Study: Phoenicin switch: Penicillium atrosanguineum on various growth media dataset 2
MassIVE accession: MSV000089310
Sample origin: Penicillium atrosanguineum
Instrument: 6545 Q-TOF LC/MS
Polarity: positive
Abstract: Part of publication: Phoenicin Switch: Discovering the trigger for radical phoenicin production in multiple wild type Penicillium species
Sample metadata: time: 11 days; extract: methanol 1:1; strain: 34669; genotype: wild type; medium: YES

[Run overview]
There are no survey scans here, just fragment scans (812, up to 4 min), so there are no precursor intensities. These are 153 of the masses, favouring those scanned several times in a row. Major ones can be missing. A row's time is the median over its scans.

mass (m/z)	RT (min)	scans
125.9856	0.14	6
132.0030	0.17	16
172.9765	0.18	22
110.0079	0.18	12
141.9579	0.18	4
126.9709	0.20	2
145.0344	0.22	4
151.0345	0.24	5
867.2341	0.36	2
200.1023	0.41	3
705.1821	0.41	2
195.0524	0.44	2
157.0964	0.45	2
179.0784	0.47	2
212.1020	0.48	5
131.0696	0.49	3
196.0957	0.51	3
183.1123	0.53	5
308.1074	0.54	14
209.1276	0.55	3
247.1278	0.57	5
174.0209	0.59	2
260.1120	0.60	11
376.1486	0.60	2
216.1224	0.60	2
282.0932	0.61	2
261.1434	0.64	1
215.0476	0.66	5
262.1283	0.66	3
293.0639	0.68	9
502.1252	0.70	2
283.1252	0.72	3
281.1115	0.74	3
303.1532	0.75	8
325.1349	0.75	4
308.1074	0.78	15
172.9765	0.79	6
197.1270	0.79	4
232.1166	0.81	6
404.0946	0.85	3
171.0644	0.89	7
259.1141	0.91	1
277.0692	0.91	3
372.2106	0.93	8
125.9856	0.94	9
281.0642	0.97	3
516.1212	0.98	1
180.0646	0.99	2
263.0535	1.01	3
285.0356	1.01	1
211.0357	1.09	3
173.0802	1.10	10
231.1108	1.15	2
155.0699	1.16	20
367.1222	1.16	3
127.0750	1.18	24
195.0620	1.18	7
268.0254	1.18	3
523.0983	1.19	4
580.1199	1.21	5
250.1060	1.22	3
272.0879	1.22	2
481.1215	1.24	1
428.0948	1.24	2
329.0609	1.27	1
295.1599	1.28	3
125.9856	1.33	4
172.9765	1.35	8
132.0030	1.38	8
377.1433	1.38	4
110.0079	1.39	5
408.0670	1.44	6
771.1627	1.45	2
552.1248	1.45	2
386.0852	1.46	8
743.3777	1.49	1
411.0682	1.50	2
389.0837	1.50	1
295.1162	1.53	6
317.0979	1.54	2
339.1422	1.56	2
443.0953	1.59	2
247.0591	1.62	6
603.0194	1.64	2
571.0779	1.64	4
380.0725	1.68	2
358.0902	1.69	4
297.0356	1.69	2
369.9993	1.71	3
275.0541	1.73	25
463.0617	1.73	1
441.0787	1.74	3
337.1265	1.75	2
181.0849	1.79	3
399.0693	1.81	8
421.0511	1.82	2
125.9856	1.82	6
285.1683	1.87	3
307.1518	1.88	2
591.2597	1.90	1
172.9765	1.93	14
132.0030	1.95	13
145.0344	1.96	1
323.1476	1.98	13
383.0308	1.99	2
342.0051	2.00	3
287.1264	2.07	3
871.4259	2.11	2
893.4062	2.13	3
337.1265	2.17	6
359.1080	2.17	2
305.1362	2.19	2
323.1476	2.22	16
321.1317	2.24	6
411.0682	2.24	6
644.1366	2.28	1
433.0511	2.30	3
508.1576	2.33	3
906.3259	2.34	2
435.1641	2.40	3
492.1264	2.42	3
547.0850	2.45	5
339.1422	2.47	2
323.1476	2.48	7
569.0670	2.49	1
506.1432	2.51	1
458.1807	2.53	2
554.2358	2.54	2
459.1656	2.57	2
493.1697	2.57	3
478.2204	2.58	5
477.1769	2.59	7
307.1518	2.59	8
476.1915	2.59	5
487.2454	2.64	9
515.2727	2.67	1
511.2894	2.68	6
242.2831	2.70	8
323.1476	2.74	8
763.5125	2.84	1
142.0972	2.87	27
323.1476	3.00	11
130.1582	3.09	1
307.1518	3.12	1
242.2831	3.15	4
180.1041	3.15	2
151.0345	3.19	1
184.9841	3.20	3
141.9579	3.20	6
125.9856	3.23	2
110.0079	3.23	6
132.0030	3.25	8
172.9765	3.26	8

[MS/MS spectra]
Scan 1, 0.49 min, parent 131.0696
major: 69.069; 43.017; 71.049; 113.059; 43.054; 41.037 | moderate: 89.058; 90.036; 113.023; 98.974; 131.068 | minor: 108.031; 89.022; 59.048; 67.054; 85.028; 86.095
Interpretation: Putatively Mevalolactone (C6H10O3, [M+H]+): CC1(O)CCOC(=O)C1 Stereochemistry is not determined.
Peak formulas, by exact mass: m/z 131.068 precursor; m/z 113.059 C6H9O2+ (loss of H2O); m/z 89.058 C4H9O2+ (loss of C2H2O); m/z 85.028 C4H5O2+ (loss of C2H6O); m/z 71.049 C4H7O+ (loss of C2H4O2); m/z 69.069 C5H9+ (loss of CH2O3); m/z 67.054 C5H7+ (loss of CH2O2 + H2O); m/z 59.048 C3H7O+ (loss of C3H4O2); m/z 43.054 C3H7+ (loss of C3H4O3); m/z 43.017 C2H3O+ (loss of C4H8O2); m/z 41.037 C3H5+ (loss of C3H6O3)

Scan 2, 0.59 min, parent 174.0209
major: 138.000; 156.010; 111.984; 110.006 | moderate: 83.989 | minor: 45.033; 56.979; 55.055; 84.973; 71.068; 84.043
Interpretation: Likely 2-(1-hydroxyethyl)-1,3-thiazole-4-carboxylic acid, CC(O)c1nc(C(=O)O)cs1 (C6H7NO3S, [M+H]+). Class: Azoles.
Peak formulas, by exact mass: m/z 156.010 C6H6NO2S+ (loss of H2O); m/z 138.000 C6H4NOS+ (loss of 2 H2O); m/z 111.984 C4H2NOS+ (loss of C2H6O2); m/z 110.006 C5H4NS+ (loss of CH2O2 + H2O); m/z 83.989 C3H2NS+ (loss of C3H6O3); m/z 45.033 C2H5O+ (loss of C4H3NO2S)
Chance of each structure for C6H7NO3S [M+H]+: 2-(1-hydroxyethyl)-1,3-thiazole-4-carboxylic acid, CC(O)c1nc(C(=O)O)cs1, p=0.77; something else, p=0.23

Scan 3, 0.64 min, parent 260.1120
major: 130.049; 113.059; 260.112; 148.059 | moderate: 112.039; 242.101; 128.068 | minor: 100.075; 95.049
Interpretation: Likely formula C11H17NO6 ([M+H]+, ion C11H18NO6+).
Peak formulas, by exact mass: m/z 260.112 precursor; m/z 242.101 C11H16NO5+ (loss of H2O); m/z 148.059 C5H10NO4+ (loss of C6H8O2); m/z 130.049 C5H8NO3+ (loss of C6H10O3); m/z 113.059 C6H9O2+ (loss of C5H9NO4); m/z 112.039 C5H6NO2+ (loss of C6H12O4); m/z 100.075 C5H10NO+ (loss of C6H8O5)

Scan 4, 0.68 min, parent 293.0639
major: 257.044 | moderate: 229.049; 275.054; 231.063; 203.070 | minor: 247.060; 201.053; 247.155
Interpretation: Likely formula C14H12O7 ([M+H]+, ion C14H13O7+).
Peak formulas, by exact mass: m/z 275.054 C14H11O6+ (loss of H2O); m/z 257.044 C14H9O5+ (loss of 2 H2O); m/z 247.060 C13H11O5+ (loss of CH2O2); m/z 231.063 C13H11O4+ (loss of CH2O3); m/z 229.049 C13H9O4+ (loss of CH2O2 + H2O); m/z 203.070 C12H11O3+ (loss of C2H2O4)

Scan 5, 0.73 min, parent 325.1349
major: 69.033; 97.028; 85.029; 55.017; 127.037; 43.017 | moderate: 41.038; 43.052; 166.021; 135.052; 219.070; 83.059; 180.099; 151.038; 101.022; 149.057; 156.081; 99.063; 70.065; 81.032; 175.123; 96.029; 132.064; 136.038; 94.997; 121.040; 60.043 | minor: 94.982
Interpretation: [M+Na]+ of C13H22N2O6; best candidate, uncertain: CC(=O)NC(CCCN(O)C(=O)C=C(C)CCO)C(=O)O. A better scan would help confirm this.
Peak formulas, by exact mass: m/z 175.123 C11H15N2+; m/z 156.081 C11H10N+; m/z 151.038 C8H7O3+; m/z 135.052 C5H8N2NaO+ (loss of C8H14O5); m/z 132.064 C5H10NO3+ (loss of C8H12NNaO3); m/z 121.040 C6H5N2O+; m/z 96.029 CH6NO4+; m/z 85.029 C4H5O2+; m/z 70.065 C4H8N+; m/z 69.033 C4H5O+; m/z 60.043 C2H6NO+; m/z 43.052 C3H7+; m/z 43.017 C2H3O+; m/z 41.038 C3H5+
Chance of each structure for C13H22N2O6 [M+Na]+: CC(=O)NC(CCCN(O)C(=O)C=C(C)CCO)C(=O)O, p=0.69; something else, p=0.31

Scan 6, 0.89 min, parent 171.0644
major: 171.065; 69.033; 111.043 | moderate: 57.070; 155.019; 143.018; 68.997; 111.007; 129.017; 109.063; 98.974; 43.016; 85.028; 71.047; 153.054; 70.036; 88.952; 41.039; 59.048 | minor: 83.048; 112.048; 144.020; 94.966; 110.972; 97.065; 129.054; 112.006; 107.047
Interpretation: Likely formula C8H10O4 ([M+H]+, ion C8H11O4+).
Peak formulas, by exact mass: m/z 171.065 precursor; m/z 153.054 C8H9O3+ (loss of H2O); m/z 129.054 C6H9O3+ (loss of C2H2O); m/z 129.017 C5H5O4+ (loss of C3H6); m/z 111.043 C6H7O2+ (loss of C2H4O2); m/z 111.007 C5H3O3+ (loss of C3H8O); m/z 109.063 C7H9O+ (loss of CH2O3); m/z 97.065 C6H9O+ (loss of C2H2O3); m/z 85.028 C4H5O2+ (loss of C4H6O2); m/z 83.048 C5H7O+ (loss of C3H4O3); m/z 69.033 C4H5O+ (loss of C4H6O3); m/z 68.997 C3HO2+ (loss of C5H10O2); m/z 59.048 C3H7O+ (loss of C5H4O3); m/z 57.070 C4H9+ (loss of C4H2O4); m/z 43.016 C2H3O+ (loss of C6H8O3); m/z 41.039 C3H5+ (loss of C5H6O4)
Chance of each structure for C8H10O4 [M+H]+: 3-acetyl-6-methyloxane-2,4-dione, CC(=O)C1C(=O)CC(C)OC1=O, p=0.06; something else, p=0.94

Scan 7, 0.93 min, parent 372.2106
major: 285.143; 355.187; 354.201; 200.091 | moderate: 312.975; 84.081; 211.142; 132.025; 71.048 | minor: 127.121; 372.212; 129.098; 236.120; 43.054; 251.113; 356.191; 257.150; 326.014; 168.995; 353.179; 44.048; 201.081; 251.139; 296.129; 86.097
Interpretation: Likely formula C17H29N3O6 ([M+H]+, ion C17H30N3O6+). Class: Carboxylic acids and derivatives.
Peak formulas, by exact mass: m/z 372.212 precursor; m/z 355.187 C17H27N2O6+ (loss of NH3); m/z 354.201 C17H28N3O5+ (loss of H2O); m/z 285.143 C13H21N2O5+ (loss of C4H9NO); m/z 211.142 C11H19N2O2+ (loss of C6H11NO4); m/z 200.091 C9H14NO4+ (loss of C8H16N2O2); m/z 84.081 C5H10N+

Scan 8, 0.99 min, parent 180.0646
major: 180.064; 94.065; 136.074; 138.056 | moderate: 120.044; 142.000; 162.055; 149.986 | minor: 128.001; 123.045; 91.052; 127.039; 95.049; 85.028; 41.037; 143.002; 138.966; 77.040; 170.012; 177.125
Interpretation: Formula C9H9NO3, ion [M+H]+. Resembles 4-Acetamidobenzoic acid (CC(=O)Nc1ccc(C(=O)O)cc1) but not peak for peak; possibly an isomer. Compound class: Benzene and substituted derivatives.
Peak formulas, by exact mass: m/z 180.064 precursor; m/z 162.055 C9H8NO2+ (loss of H2O); m/z 138.056 C7H8NO2+ (loss of C2H2O); m/z 136.074 C8H10NO+ (loss of CO2); m/z 120.044 C7H6NO+ (loss of C2H4O2); m/z 94.065 C6H8N+ (loss of C3H2O3); m/z 77.040 C6H5+ (loss of C3H5NO3)

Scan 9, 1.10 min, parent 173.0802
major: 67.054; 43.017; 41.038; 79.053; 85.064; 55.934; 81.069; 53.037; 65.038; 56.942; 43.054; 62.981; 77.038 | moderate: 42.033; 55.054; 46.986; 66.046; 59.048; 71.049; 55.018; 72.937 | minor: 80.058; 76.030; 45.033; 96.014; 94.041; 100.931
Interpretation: Likely formula C8H12O4 ([M+H]+, ion C8H13O4+).
Peak formulas, by exact mass: m/z 85.064 C5H9O+ (loss of C3H4O3); m/z 81.069 C6H9+ (loss of C2H4O4); m/z 79.053 C6H7+ (loss of C2H6O4); m/z 77.038 C6H5+; m/z 71.049 C4H7O+ (loss of C4H6O3); m/z 67.054 C5H7+ (loss of C3H6O4); m/z 65.038 C5H5+ (loss of C3H8O4); m/z 59.048 C3H7O+ (loss of C5H6O3); m/z 55.054 C4H7+ (loss of C4H6O4); m/z 55.018 C3H3O+ (loss of C5H10O3); m/z 53.037 C4H5+ (loss of C4H8O4); m/z 43.054 C3H7+ (loss of C5H6O4); m/z 43.017 C2H3O+ (loss of C6H10O3); m/z 41.038 C3H5+ (loss of C5H8O4)

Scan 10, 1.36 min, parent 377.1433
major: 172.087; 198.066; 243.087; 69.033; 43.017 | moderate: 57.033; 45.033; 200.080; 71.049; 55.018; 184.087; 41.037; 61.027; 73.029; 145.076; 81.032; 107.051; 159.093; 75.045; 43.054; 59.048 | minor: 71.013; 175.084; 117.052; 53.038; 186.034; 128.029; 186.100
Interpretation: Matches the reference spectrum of Riboflavin. Formula C17H20N4O6, ion [M+H]+, structure Cc1cc2nc3c(=O)[nH]c(=O)nc-3n(CC(O)C(O)C(O)CO)c2cc1C. Compound class: Pteridines and derivatives.
Peak formulas, by exact mass: m/z 200.080 C11H10N3O+ (loss of C6H11NO5); m/z 198.066 C11H8N3O+ (loss of C6H13NO5); m/z 184.087 C11H10N3+ (loss of C6H11NO6); m/z 172.087 C10H10N3+; m/z 145.076 C9H9N2+; m/z 75.045 C3H7O2+; m/z 73.029 C3H5O2+; m/z 71.049 C4H7O+; m/z 71.013 C3H3O2+; m/z 69.033 C4H5O+; m/z 59.048 C3H7O+; m/z 57.033 C3H5O+; m/z 55.018 C3H3O+; m/z 53.038 C4H5+; m/z 45.033 C2H5O+; m/z 43.054 C3H7+; m/z 43.017 C2H3O+; m/z 41.037 C3H5+

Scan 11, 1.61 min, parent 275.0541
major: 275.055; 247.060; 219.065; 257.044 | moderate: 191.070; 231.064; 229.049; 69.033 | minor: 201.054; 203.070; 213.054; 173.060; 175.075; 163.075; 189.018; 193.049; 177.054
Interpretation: Likely formula C14H10O6 ([M+H]+, ion C14H11O6+).
Peak formulas, by exact mass: m/z 275.055 precursor; m/z 257.044 C14H9O5+ (loss of H2O); m/z 247.060 C13H11O5+ (loss of CO); m/z 231.064 C13H11O4+ (loss of CO2); m/z 229.049 C13H9O4+ (loss of CH2O2); m/z 219.065 C12H11O4+ (loss of C2O2); m/z 213.054 C13H9O3+ (loss of CH2O3); m/z 203.070 C12H11O3+ (loss of C2O3); m/z 201.054 C12H9O3+ (loss of C2H2O3); m/z 191.070 C11H11O3+ (loss of C3O3); m/z 175.075 C11H11O2+ (loss of C3O4); m/z 173.060 C11H9O2+ (loss of C3H2O4); m/z 69.033 C4H5O+
Chance of each structure for C14H10O6 [M+H]+: 3,4,8,9-tetrahydroxy-1-methylbenzo[c]chromen-6-one, Cc1cc(O)c(O)c2oc(=O)c3cc(O)c(O)cc3c12, p=0.06; 3,4,9,10-tetrahydroxy-8-methylbenzo[c]chromen-6-one, Cc1cc2c(=O)oc3c(O)c(O)ccc3c2c(O)c1O, p=0.04; 1,2,3-trihydroxy-6-methoxyxanthen-9-one, COc1ccc2c(=O)c3c(O)c(O)c(O)cc3oc2c1, p=0.04; something else, p=0.86

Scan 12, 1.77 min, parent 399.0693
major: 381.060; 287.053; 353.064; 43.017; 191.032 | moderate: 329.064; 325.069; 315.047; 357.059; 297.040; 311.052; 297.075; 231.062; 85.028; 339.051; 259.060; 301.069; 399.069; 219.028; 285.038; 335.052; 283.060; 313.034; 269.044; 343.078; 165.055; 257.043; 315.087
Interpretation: Likely formula C20H14O9 ([M+H]+, ion C20H15O9+).
Peak formulas, by exact mass: m/z 399.069 precursor; m/z 381.060 C20H13O8+ (loss of H2O); m/z 357.059 C18H13O8+ (loss of C2H2O); m/z 353.064 C19H13O7+ (loss of CH2O2); m/z 343.078 C18H15O7+ (loss of C2O2); m/z 339.051 C18H11O7+ (loss of C2H4O2); m/z 335.052 C19H11O6+ (loss of CH2O2 + H2O); m/z 329.064 C17H13O7+ (loss of C3H2O2); m/z 325.069 C18H13O6+ (loss of C2H2O3); m/z 315.087 C17H15O6+ (loss of C3O3); m/z 315.047 C16H11O7+ (loss of C4H4O2); m/z 313.034 C16H9O7+ (loss of C4H6O2); m/z 311.052 C17H11O6+ (loss of C3H4O3); m/z 301.069 C16H13O6+ (loss of C4H2O3); m/z 297.075 C17H13O5+ (loss of C3H2O4); m/z 297.040 C16H9O6+ (loss of C4H6O3); m/z 287.053 C15H11O6+ (loss of C5H4O3); m/z 285.038 C15H9O6+ (loss of C5H6O3); m/z 283.060 C16H11O5+ (loss of C4H4O4); m/z 269.044 C15H9O5+ (loss of C5H6O4); m/z 259.060 C14H11O5+ (loss of C6H4O4); m/z 257.043 C14H9O5+ (loss of C6H6O4); m/z 231.062 C13H11O4+ (loss of C7H4O5); m/z 219.028 C11H7O5+ (loss of C9H8O4); m/z 191.032 C10H7O4+; m/z 165.055 C9H9O3+; m/z 85.028 C4H5O2+; m/z 43.017 C2H3O+

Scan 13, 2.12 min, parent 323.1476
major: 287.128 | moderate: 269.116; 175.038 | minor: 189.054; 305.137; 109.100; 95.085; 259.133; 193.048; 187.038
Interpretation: Likely formula C17H22O6 ([M+H]+, ion C17H23O6+).
Peak formulas, by exact mass: m/z 287.128 C17H19O4+ (loss of 2 H2O); m/z 269.116 C17H17O3+ (loss of 3 H2O); m/z 189.054 C11H9O3+ (loss of C6H14O3); m/z 175.038 C10H7O3+ (loss of C7H16O3)

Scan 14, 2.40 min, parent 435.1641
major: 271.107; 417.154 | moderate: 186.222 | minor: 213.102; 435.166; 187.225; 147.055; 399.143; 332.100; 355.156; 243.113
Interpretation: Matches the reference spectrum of Tryptoquivaline Q. Formula C23H22N4O5, ion [M+H]+, structure c1ccc2c(c1)C(O)(CC(C(=O)O)n1cnc3ccccc3c1=O)C1NC(C)(C)C(=O)N21. Class: Organoheterocyclic compounds > Diazanaphthalenes.
Peak formulas, by exact mass: m/z 435.166 precursor; m/z 417.154 C23H21N4O4+ (loss of H2O); m/z 399.143 C23H19N4O3+ (loss of 2 H2O); m/z 332.100 C19H14N3O3+ (loss of C4H9NO2); m/z 271.107 C15H15N2O3+ (loss of C8H8N2O2); m/z 243.113 C14H15N2O2+ (loss of C9H8N2O3); m/z 213.102 C13H13N2O+; m/z 147.055 C8H7N2O+ (piece *n1cnc2ccccc2c1=O)

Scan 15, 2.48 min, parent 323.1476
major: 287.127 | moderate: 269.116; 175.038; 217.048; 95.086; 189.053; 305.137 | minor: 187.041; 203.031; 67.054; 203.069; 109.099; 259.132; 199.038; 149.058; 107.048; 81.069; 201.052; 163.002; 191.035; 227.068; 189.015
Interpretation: Likely formula C17H22O6 ([M+H]+, ion C17H23O6+).
Peak formulas, by exact mass: m/z 305.137 C17H21O5+ (loss of H2O); m/z 287.127 C17H19O4+ (loss of 2 H2O); m/z 269.116 C17H17O3+ (loss of 3 H2O); m/z 189.053 C11H9O3+ (loss of C6H14O3); m/z 175.038 C10H7O3+ (loss of C7H16O3); m/z 95.086 C7H11+

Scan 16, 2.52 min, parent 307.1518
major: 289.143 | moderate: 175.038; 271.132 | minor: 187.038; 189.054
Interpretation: Likely formula C17H22O5 ([M+H]+, ion C17H23O5+).
Peak formulas, by exact mass: m/z 289.143 C17H21O4+ (loss of H2O); m/z 271.132 C17H19O3+ (loss of 2 H2O); m/z 175.038 C10H7O3+ (loss of C7H16O2)

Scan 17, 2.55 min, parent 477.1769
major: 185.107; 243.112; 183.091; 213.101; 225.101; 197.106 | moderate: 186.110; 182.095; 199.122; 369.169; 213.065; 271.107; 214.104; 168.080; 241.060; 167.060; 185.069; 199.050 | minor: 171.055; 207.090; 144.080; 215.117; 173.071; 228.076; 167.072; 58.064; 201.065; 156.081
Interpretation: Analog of Tryptoquivaline Q (CC1(C)NC2N(C1=O)c1ccccc1C2(O)CC(C(=O)O)n1cnc2ccccc2c1=O); mass difference +42.0106, +C2H2O. Likely C25H24N4O6, observed as [M+H]+. The scaffold is a hypothesis.
Peak formulas, by exact mass: m/z 271.107 C15H15N2O3+; m/z 243.112 C14H15N2O2+; m/z 225.101 C14H13N2O+; m/z 213.101 C13H13N2O+; m/z 213.065 C12H9N2O2+; m/z 207.090 C14H11N2+; m/z 199.122 C13H15N2+; m/z 197.106 C13H13N2+; m/z 185.107 C12H13N2+; m/z 185.069 C11H9N2O+; m/z 183.091 C12H11N2+; m/z 182.095 C13H12N+; m/z 173.071 C10H9N2O+; m/z 171.055 C10H7N2O+; m/z 168.080 C12H10N+; m/z 156.081 C11H10N+; m/z 144.080 C10H10N+

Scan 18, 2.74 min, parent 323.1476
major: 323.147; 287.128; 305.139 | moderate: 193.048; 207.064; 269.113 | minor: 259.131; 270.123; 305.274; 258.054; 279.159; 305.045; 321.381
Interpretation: Likely formula C17H22O6 ([M+H]+, ion C17H23O6+).
Peak formulas, by exact mass: m/z 323.147 precursor; m/z 305.139 C17H21O5+ (loss of H2O); m/z 287.128 C17H19O4+ (loss of 2 H2O); m/z 269.113 C17H17O3+ (loss of 3 H2O); m/z 259.131 C16H19O3+ (loss of CH2O2 + H2O); m/z 207.064 C11H11O4+ (loss of C6H12O2); m/z 193.048 C10H9O4+ (loss of C7H14O2)

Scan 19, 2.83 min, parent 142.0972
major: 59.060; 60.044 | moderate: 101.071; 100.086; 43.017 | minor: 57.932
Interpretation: Likely formula C6H11N3O ([M+H]+, ion C6H12N3O+). Class: Carboxylic acids and derivatives.
Peak formulas, by exact mass: m/z 101.071 C4H9N2O+ (loss of C2H3N); m/z 100.086 C4H10N3+ (loss of C2H2O); m/z 60.044 C2H6NO+ (loss of C4H6N2); m/z 59.060 C2H7N2+ (loss of C4H5NO); m/z 43.017 C2H3O+ (loss of C4H9N3)

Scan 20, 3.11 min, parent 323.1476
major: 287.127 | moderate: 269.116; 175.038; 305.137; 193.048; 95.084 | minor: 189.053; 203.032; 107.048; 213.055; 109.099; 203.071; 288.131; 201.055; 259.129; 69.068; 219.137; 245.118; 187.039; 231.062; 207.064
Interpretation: Likely formula C17H22O6 ([M+H]+, ion C17H23O6+).
Peak formulas, by exact mass: m/z 305.137 C17H21O5+ (loss of H2O); m/z 287.127 C17H19O4+ (loss of 2 H2O); m/z 269.116 C17H17O3+ (loss of 3 H2O); m/z 193.048 C10H9O4+ (loss of C7H14O2); m/z 189.053 C11H9O3+ (loss of C6H14O3); m/z 175.038 C10H7O3+ (loss of C7H16O3); m/z 95.084 C7H11+

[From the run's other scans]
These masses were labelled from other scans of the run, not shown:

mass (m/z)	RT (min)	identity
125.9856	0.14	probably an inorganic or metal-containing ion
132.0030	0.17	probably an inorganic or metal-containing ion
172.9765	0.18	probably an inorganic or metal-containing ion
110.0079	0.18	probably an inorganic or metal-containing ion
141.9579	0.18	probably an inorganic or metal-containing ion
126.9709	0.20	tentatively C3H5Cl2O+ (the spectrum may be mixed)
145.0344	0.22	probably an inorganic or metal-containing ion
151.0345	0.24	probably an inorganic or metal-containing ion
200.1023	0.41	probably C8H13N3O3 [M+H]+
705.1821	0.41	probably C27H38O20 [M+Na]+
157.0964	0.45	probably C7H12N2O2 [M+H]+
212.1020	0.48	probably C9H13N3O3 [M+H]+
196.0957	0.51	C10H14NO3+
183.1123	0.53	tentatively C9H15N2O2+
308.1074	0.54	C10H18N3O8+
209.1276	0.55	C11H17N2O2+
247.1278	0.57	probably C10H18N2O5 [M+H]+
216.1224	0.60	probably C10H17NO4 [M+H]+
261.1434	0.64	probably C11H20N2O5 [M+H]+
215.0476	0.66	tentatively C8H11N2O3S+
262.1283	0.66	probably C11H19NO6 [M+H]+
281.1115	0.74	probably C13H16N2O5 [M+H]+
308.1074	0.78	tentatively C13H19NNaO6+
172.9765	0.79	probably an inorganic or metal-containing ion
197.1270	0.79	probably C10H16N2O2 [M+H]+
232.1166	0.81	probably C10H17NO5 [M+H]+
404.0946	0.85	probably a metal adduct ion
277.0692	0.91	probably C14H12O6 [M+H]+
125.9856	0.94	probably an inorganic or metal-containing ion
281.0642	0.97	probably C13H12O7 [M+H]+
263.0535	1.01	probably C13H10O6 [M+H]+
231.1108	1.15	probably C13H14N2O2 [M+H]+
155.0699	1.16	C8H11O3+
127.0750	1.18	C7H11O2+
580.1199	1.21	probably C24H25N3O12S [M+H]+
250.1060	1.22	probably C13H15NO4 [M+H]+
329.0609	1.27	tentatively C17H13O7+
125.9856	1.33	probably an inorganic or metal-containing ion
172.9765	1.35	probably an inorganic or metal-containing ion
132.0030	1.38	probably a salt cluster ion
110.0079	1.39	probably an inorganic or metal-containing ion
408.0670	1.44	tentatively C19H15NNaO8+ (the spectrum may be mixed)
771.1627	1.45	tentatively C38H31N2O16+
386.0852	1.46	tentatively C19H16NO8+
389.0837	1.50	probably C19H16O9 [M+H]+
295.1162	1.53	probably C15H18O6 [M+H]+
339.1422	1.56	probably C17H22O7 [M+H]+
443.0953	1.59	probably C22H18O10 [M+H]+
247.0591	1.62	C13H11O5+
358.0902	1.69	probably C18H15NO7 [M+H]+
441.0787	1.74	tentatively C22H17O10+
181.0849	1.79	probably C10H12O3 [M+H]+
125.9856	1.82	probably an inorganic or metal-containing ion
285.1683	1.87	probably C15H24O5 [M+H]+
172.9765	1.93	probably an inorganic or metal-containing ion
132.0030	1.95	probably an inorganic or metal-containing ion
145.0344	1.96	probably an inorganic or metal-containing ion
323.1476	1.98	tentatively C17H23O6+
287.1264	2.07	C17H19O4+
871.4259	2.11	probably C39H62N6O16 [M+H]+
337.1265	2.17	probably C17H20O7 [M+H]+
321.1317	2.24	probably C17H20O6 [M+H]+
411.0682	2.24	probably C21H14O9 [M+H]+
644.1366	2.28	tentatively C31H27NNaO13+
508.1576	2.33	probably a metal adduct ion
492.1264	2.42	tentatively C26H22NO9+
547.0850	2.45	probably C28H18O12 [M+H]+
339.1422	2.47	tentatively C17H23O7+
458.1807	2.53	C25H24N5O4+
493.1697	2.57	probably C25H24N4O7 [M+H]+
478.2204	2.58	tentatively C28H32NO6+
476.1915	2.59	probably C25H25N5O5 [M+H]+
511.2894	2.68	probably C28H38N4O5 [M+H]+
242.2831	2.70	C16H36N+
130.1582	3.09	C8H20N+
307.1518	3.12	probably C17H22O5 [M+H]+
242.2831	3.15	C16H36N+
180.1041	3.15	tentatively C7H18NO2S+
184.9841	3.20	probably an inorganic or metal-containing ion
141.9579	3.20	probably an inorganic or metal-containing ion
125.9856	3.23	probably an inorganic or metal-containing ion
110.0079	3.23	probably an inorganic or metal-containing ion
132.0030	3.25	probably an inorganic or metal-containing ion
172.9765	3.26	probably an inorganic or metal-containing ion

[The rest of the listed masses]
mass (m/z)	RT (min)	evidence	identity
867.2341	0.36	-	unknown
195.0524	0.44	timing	probably [M+K]+ of the molecule that gives 157.0964 (C7H12N2O2)
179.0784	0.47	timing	probably [M+Na]+ of the molecule that gives 157.0964 (C7H12N2O2)
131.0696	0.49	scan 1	putatively Mevalolactone, C6H10O3 [M+H]+
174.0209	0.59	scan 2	likely 2-(1-hydroxyethyl)-1,3-thiazole-4-carboxylic acid, C6H7NO3S [M+H]+
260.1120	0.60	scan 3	probably C11H17NO6 [M+H]+
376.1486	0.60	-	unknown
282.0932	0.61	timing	probably [M+Na]+ of the molecule that gives 260.1120 (C11H17NO6)
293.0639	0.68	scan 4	probably C14H12O7 [M+H]+
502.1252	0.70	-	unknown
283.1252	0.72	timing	probably [M+Na]+ of the molecule that gives 261.1434 (C11H20N2O5)
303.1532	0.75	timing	probably [M+H]+ of the molecule that gives 325.1349 (tentatively CC(=O)NC(CCCN(O)C(=O)C=C(C)CCO)C(=O)O)
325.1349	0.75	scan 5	tentatively CC(=O)NC(CCCN(O)C(=O)C=C(C)CCO)C(=O)O, C13H22N2O6 [M+Na]+
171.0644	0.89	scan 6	probably C8H10O4 [M+H]+
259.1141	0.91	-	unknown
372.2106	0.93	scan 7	probably C17H29N3O6 [M+H]+
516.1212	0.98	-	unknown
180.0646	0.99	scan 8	tentatively 4-Acetamidobenzoic acid or an isomer, C9H9NO3 [M+H]+
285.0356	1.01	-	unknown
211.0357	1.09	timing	probably [M+K]+ of the molecule that gives 173.0802 (C8H12O4)
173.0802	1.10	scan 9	probably C8H12O4 [M+H]+
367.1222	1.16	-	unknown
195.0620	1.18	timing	probably [M+Na]+ of the molecule that gives 173.0802 (C8H12O4)
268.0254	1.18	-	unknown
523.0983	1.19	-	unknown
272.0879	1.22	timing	probably [M+Na]+ of the molecule that gives 250.1060 (C13H15NO4)
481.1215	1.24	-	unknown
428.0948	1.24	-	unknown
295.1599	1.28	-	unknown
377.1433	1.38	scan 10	putatively Riboflavin, C17H20N4O6 [M+H]+
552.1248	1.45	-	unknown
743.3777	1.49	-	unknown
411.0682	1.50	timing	probably [M+Na]+ of the molecule that gives 389.0837 (C19H16O9)
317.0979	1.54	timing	probably [M+Na]+ of the molecule that gives 295.1162 (C15H18O6)
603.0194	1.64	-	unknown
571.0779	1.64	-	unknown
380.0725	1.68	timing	probably [M+Na]+ of the molecule that gives 358.0902 (C18H15NO7)
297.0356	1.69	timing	probably [M+Na]+ of the molecule that gives 275.0541 (C14H10O6)
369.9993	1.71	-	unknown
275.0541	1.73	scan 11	probably C14H10O6 [M+H]+
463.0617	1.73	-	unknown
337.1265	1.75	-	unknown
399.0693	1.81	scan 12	probably C20H14O9 [M+H]+
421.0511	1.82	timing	probably [M+Na]+ of the molecule that gives 399.0693 (C20H14O9)
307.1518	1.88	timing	probably [M+Na]+ of the molecule that gives 285.1683 (C15H24O5)
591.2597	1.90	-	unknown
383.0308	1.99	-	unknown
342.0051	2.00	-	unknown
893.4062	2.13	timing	probably [M+Na]+ of the molecule that gives 871.4259 (C39H62N6O16)
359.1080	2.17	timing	probably [M+Na]+ of the molecule that gives 337.1265 (C17H20O7)
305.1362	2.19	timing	probably [M+H-H2O]+ of the molecule that gives 323.1476 (C17H22O6)
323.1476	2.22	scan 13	probably C17H22O6 [M+H]+
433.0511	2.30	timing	probably [M+Na]+ of the molecule that gives 411.0682 (C21H14O9)
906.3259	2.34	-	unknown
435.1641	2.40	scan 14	putatively Tryptoquivaline Q, C23H22N4O5 [M+H]+
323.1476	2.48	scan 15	probably C17H22O6 [M+H]+
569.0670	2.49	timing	probably [M+Na]+ of the molecule that gives 547.0850 (C28H18O12)
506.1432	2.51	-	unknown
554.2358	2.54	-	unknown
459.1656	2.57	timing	probably [M+H-H2O]+ of the molecule that gives 477.1769 (C25H24N4O6)
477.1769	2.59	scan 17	probably C25H24N4O6 [M+H]+
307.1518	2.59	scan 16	probably C17H22O5 [M+H]+
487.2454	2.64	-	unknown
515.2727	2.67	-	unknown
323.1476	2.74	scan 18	probably C17H22O6 [M+H]+
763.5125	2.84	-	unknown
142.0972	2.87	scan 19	probably C6H11N3O [M+H]+
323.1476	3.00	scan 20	probably C17H22O6 [M+H]+
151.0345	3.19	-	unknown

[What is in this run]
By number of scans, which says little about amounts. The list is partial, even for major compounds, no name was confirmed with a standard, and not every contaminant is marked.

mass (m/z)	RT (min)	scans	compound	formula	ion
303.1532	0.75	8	tentatively CC(=O)NC(CCCN(O)C(=O)C=C(C)CCO)C(=O)O	C13H22N2O6	probably [M+H]+
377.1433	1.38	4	putatively Riboflavin	C17H20N4O6	[M+H]+
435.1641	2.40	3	putatively Tryptoquivaline Q	C23H22N4O5	[M+H]+
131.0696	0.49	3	putatively Mevalolactone	C6H10O3	[M+H]+
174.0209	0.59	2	likely 2-(1-hydroxyethyl)-1,3-thiazole-4-carboxylic acid	C6H7NO3S	[M+H]+
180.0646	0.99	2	tentatively 4-Acetamidobenzoic acid or an isomer	C9H9NO3	[M+H]+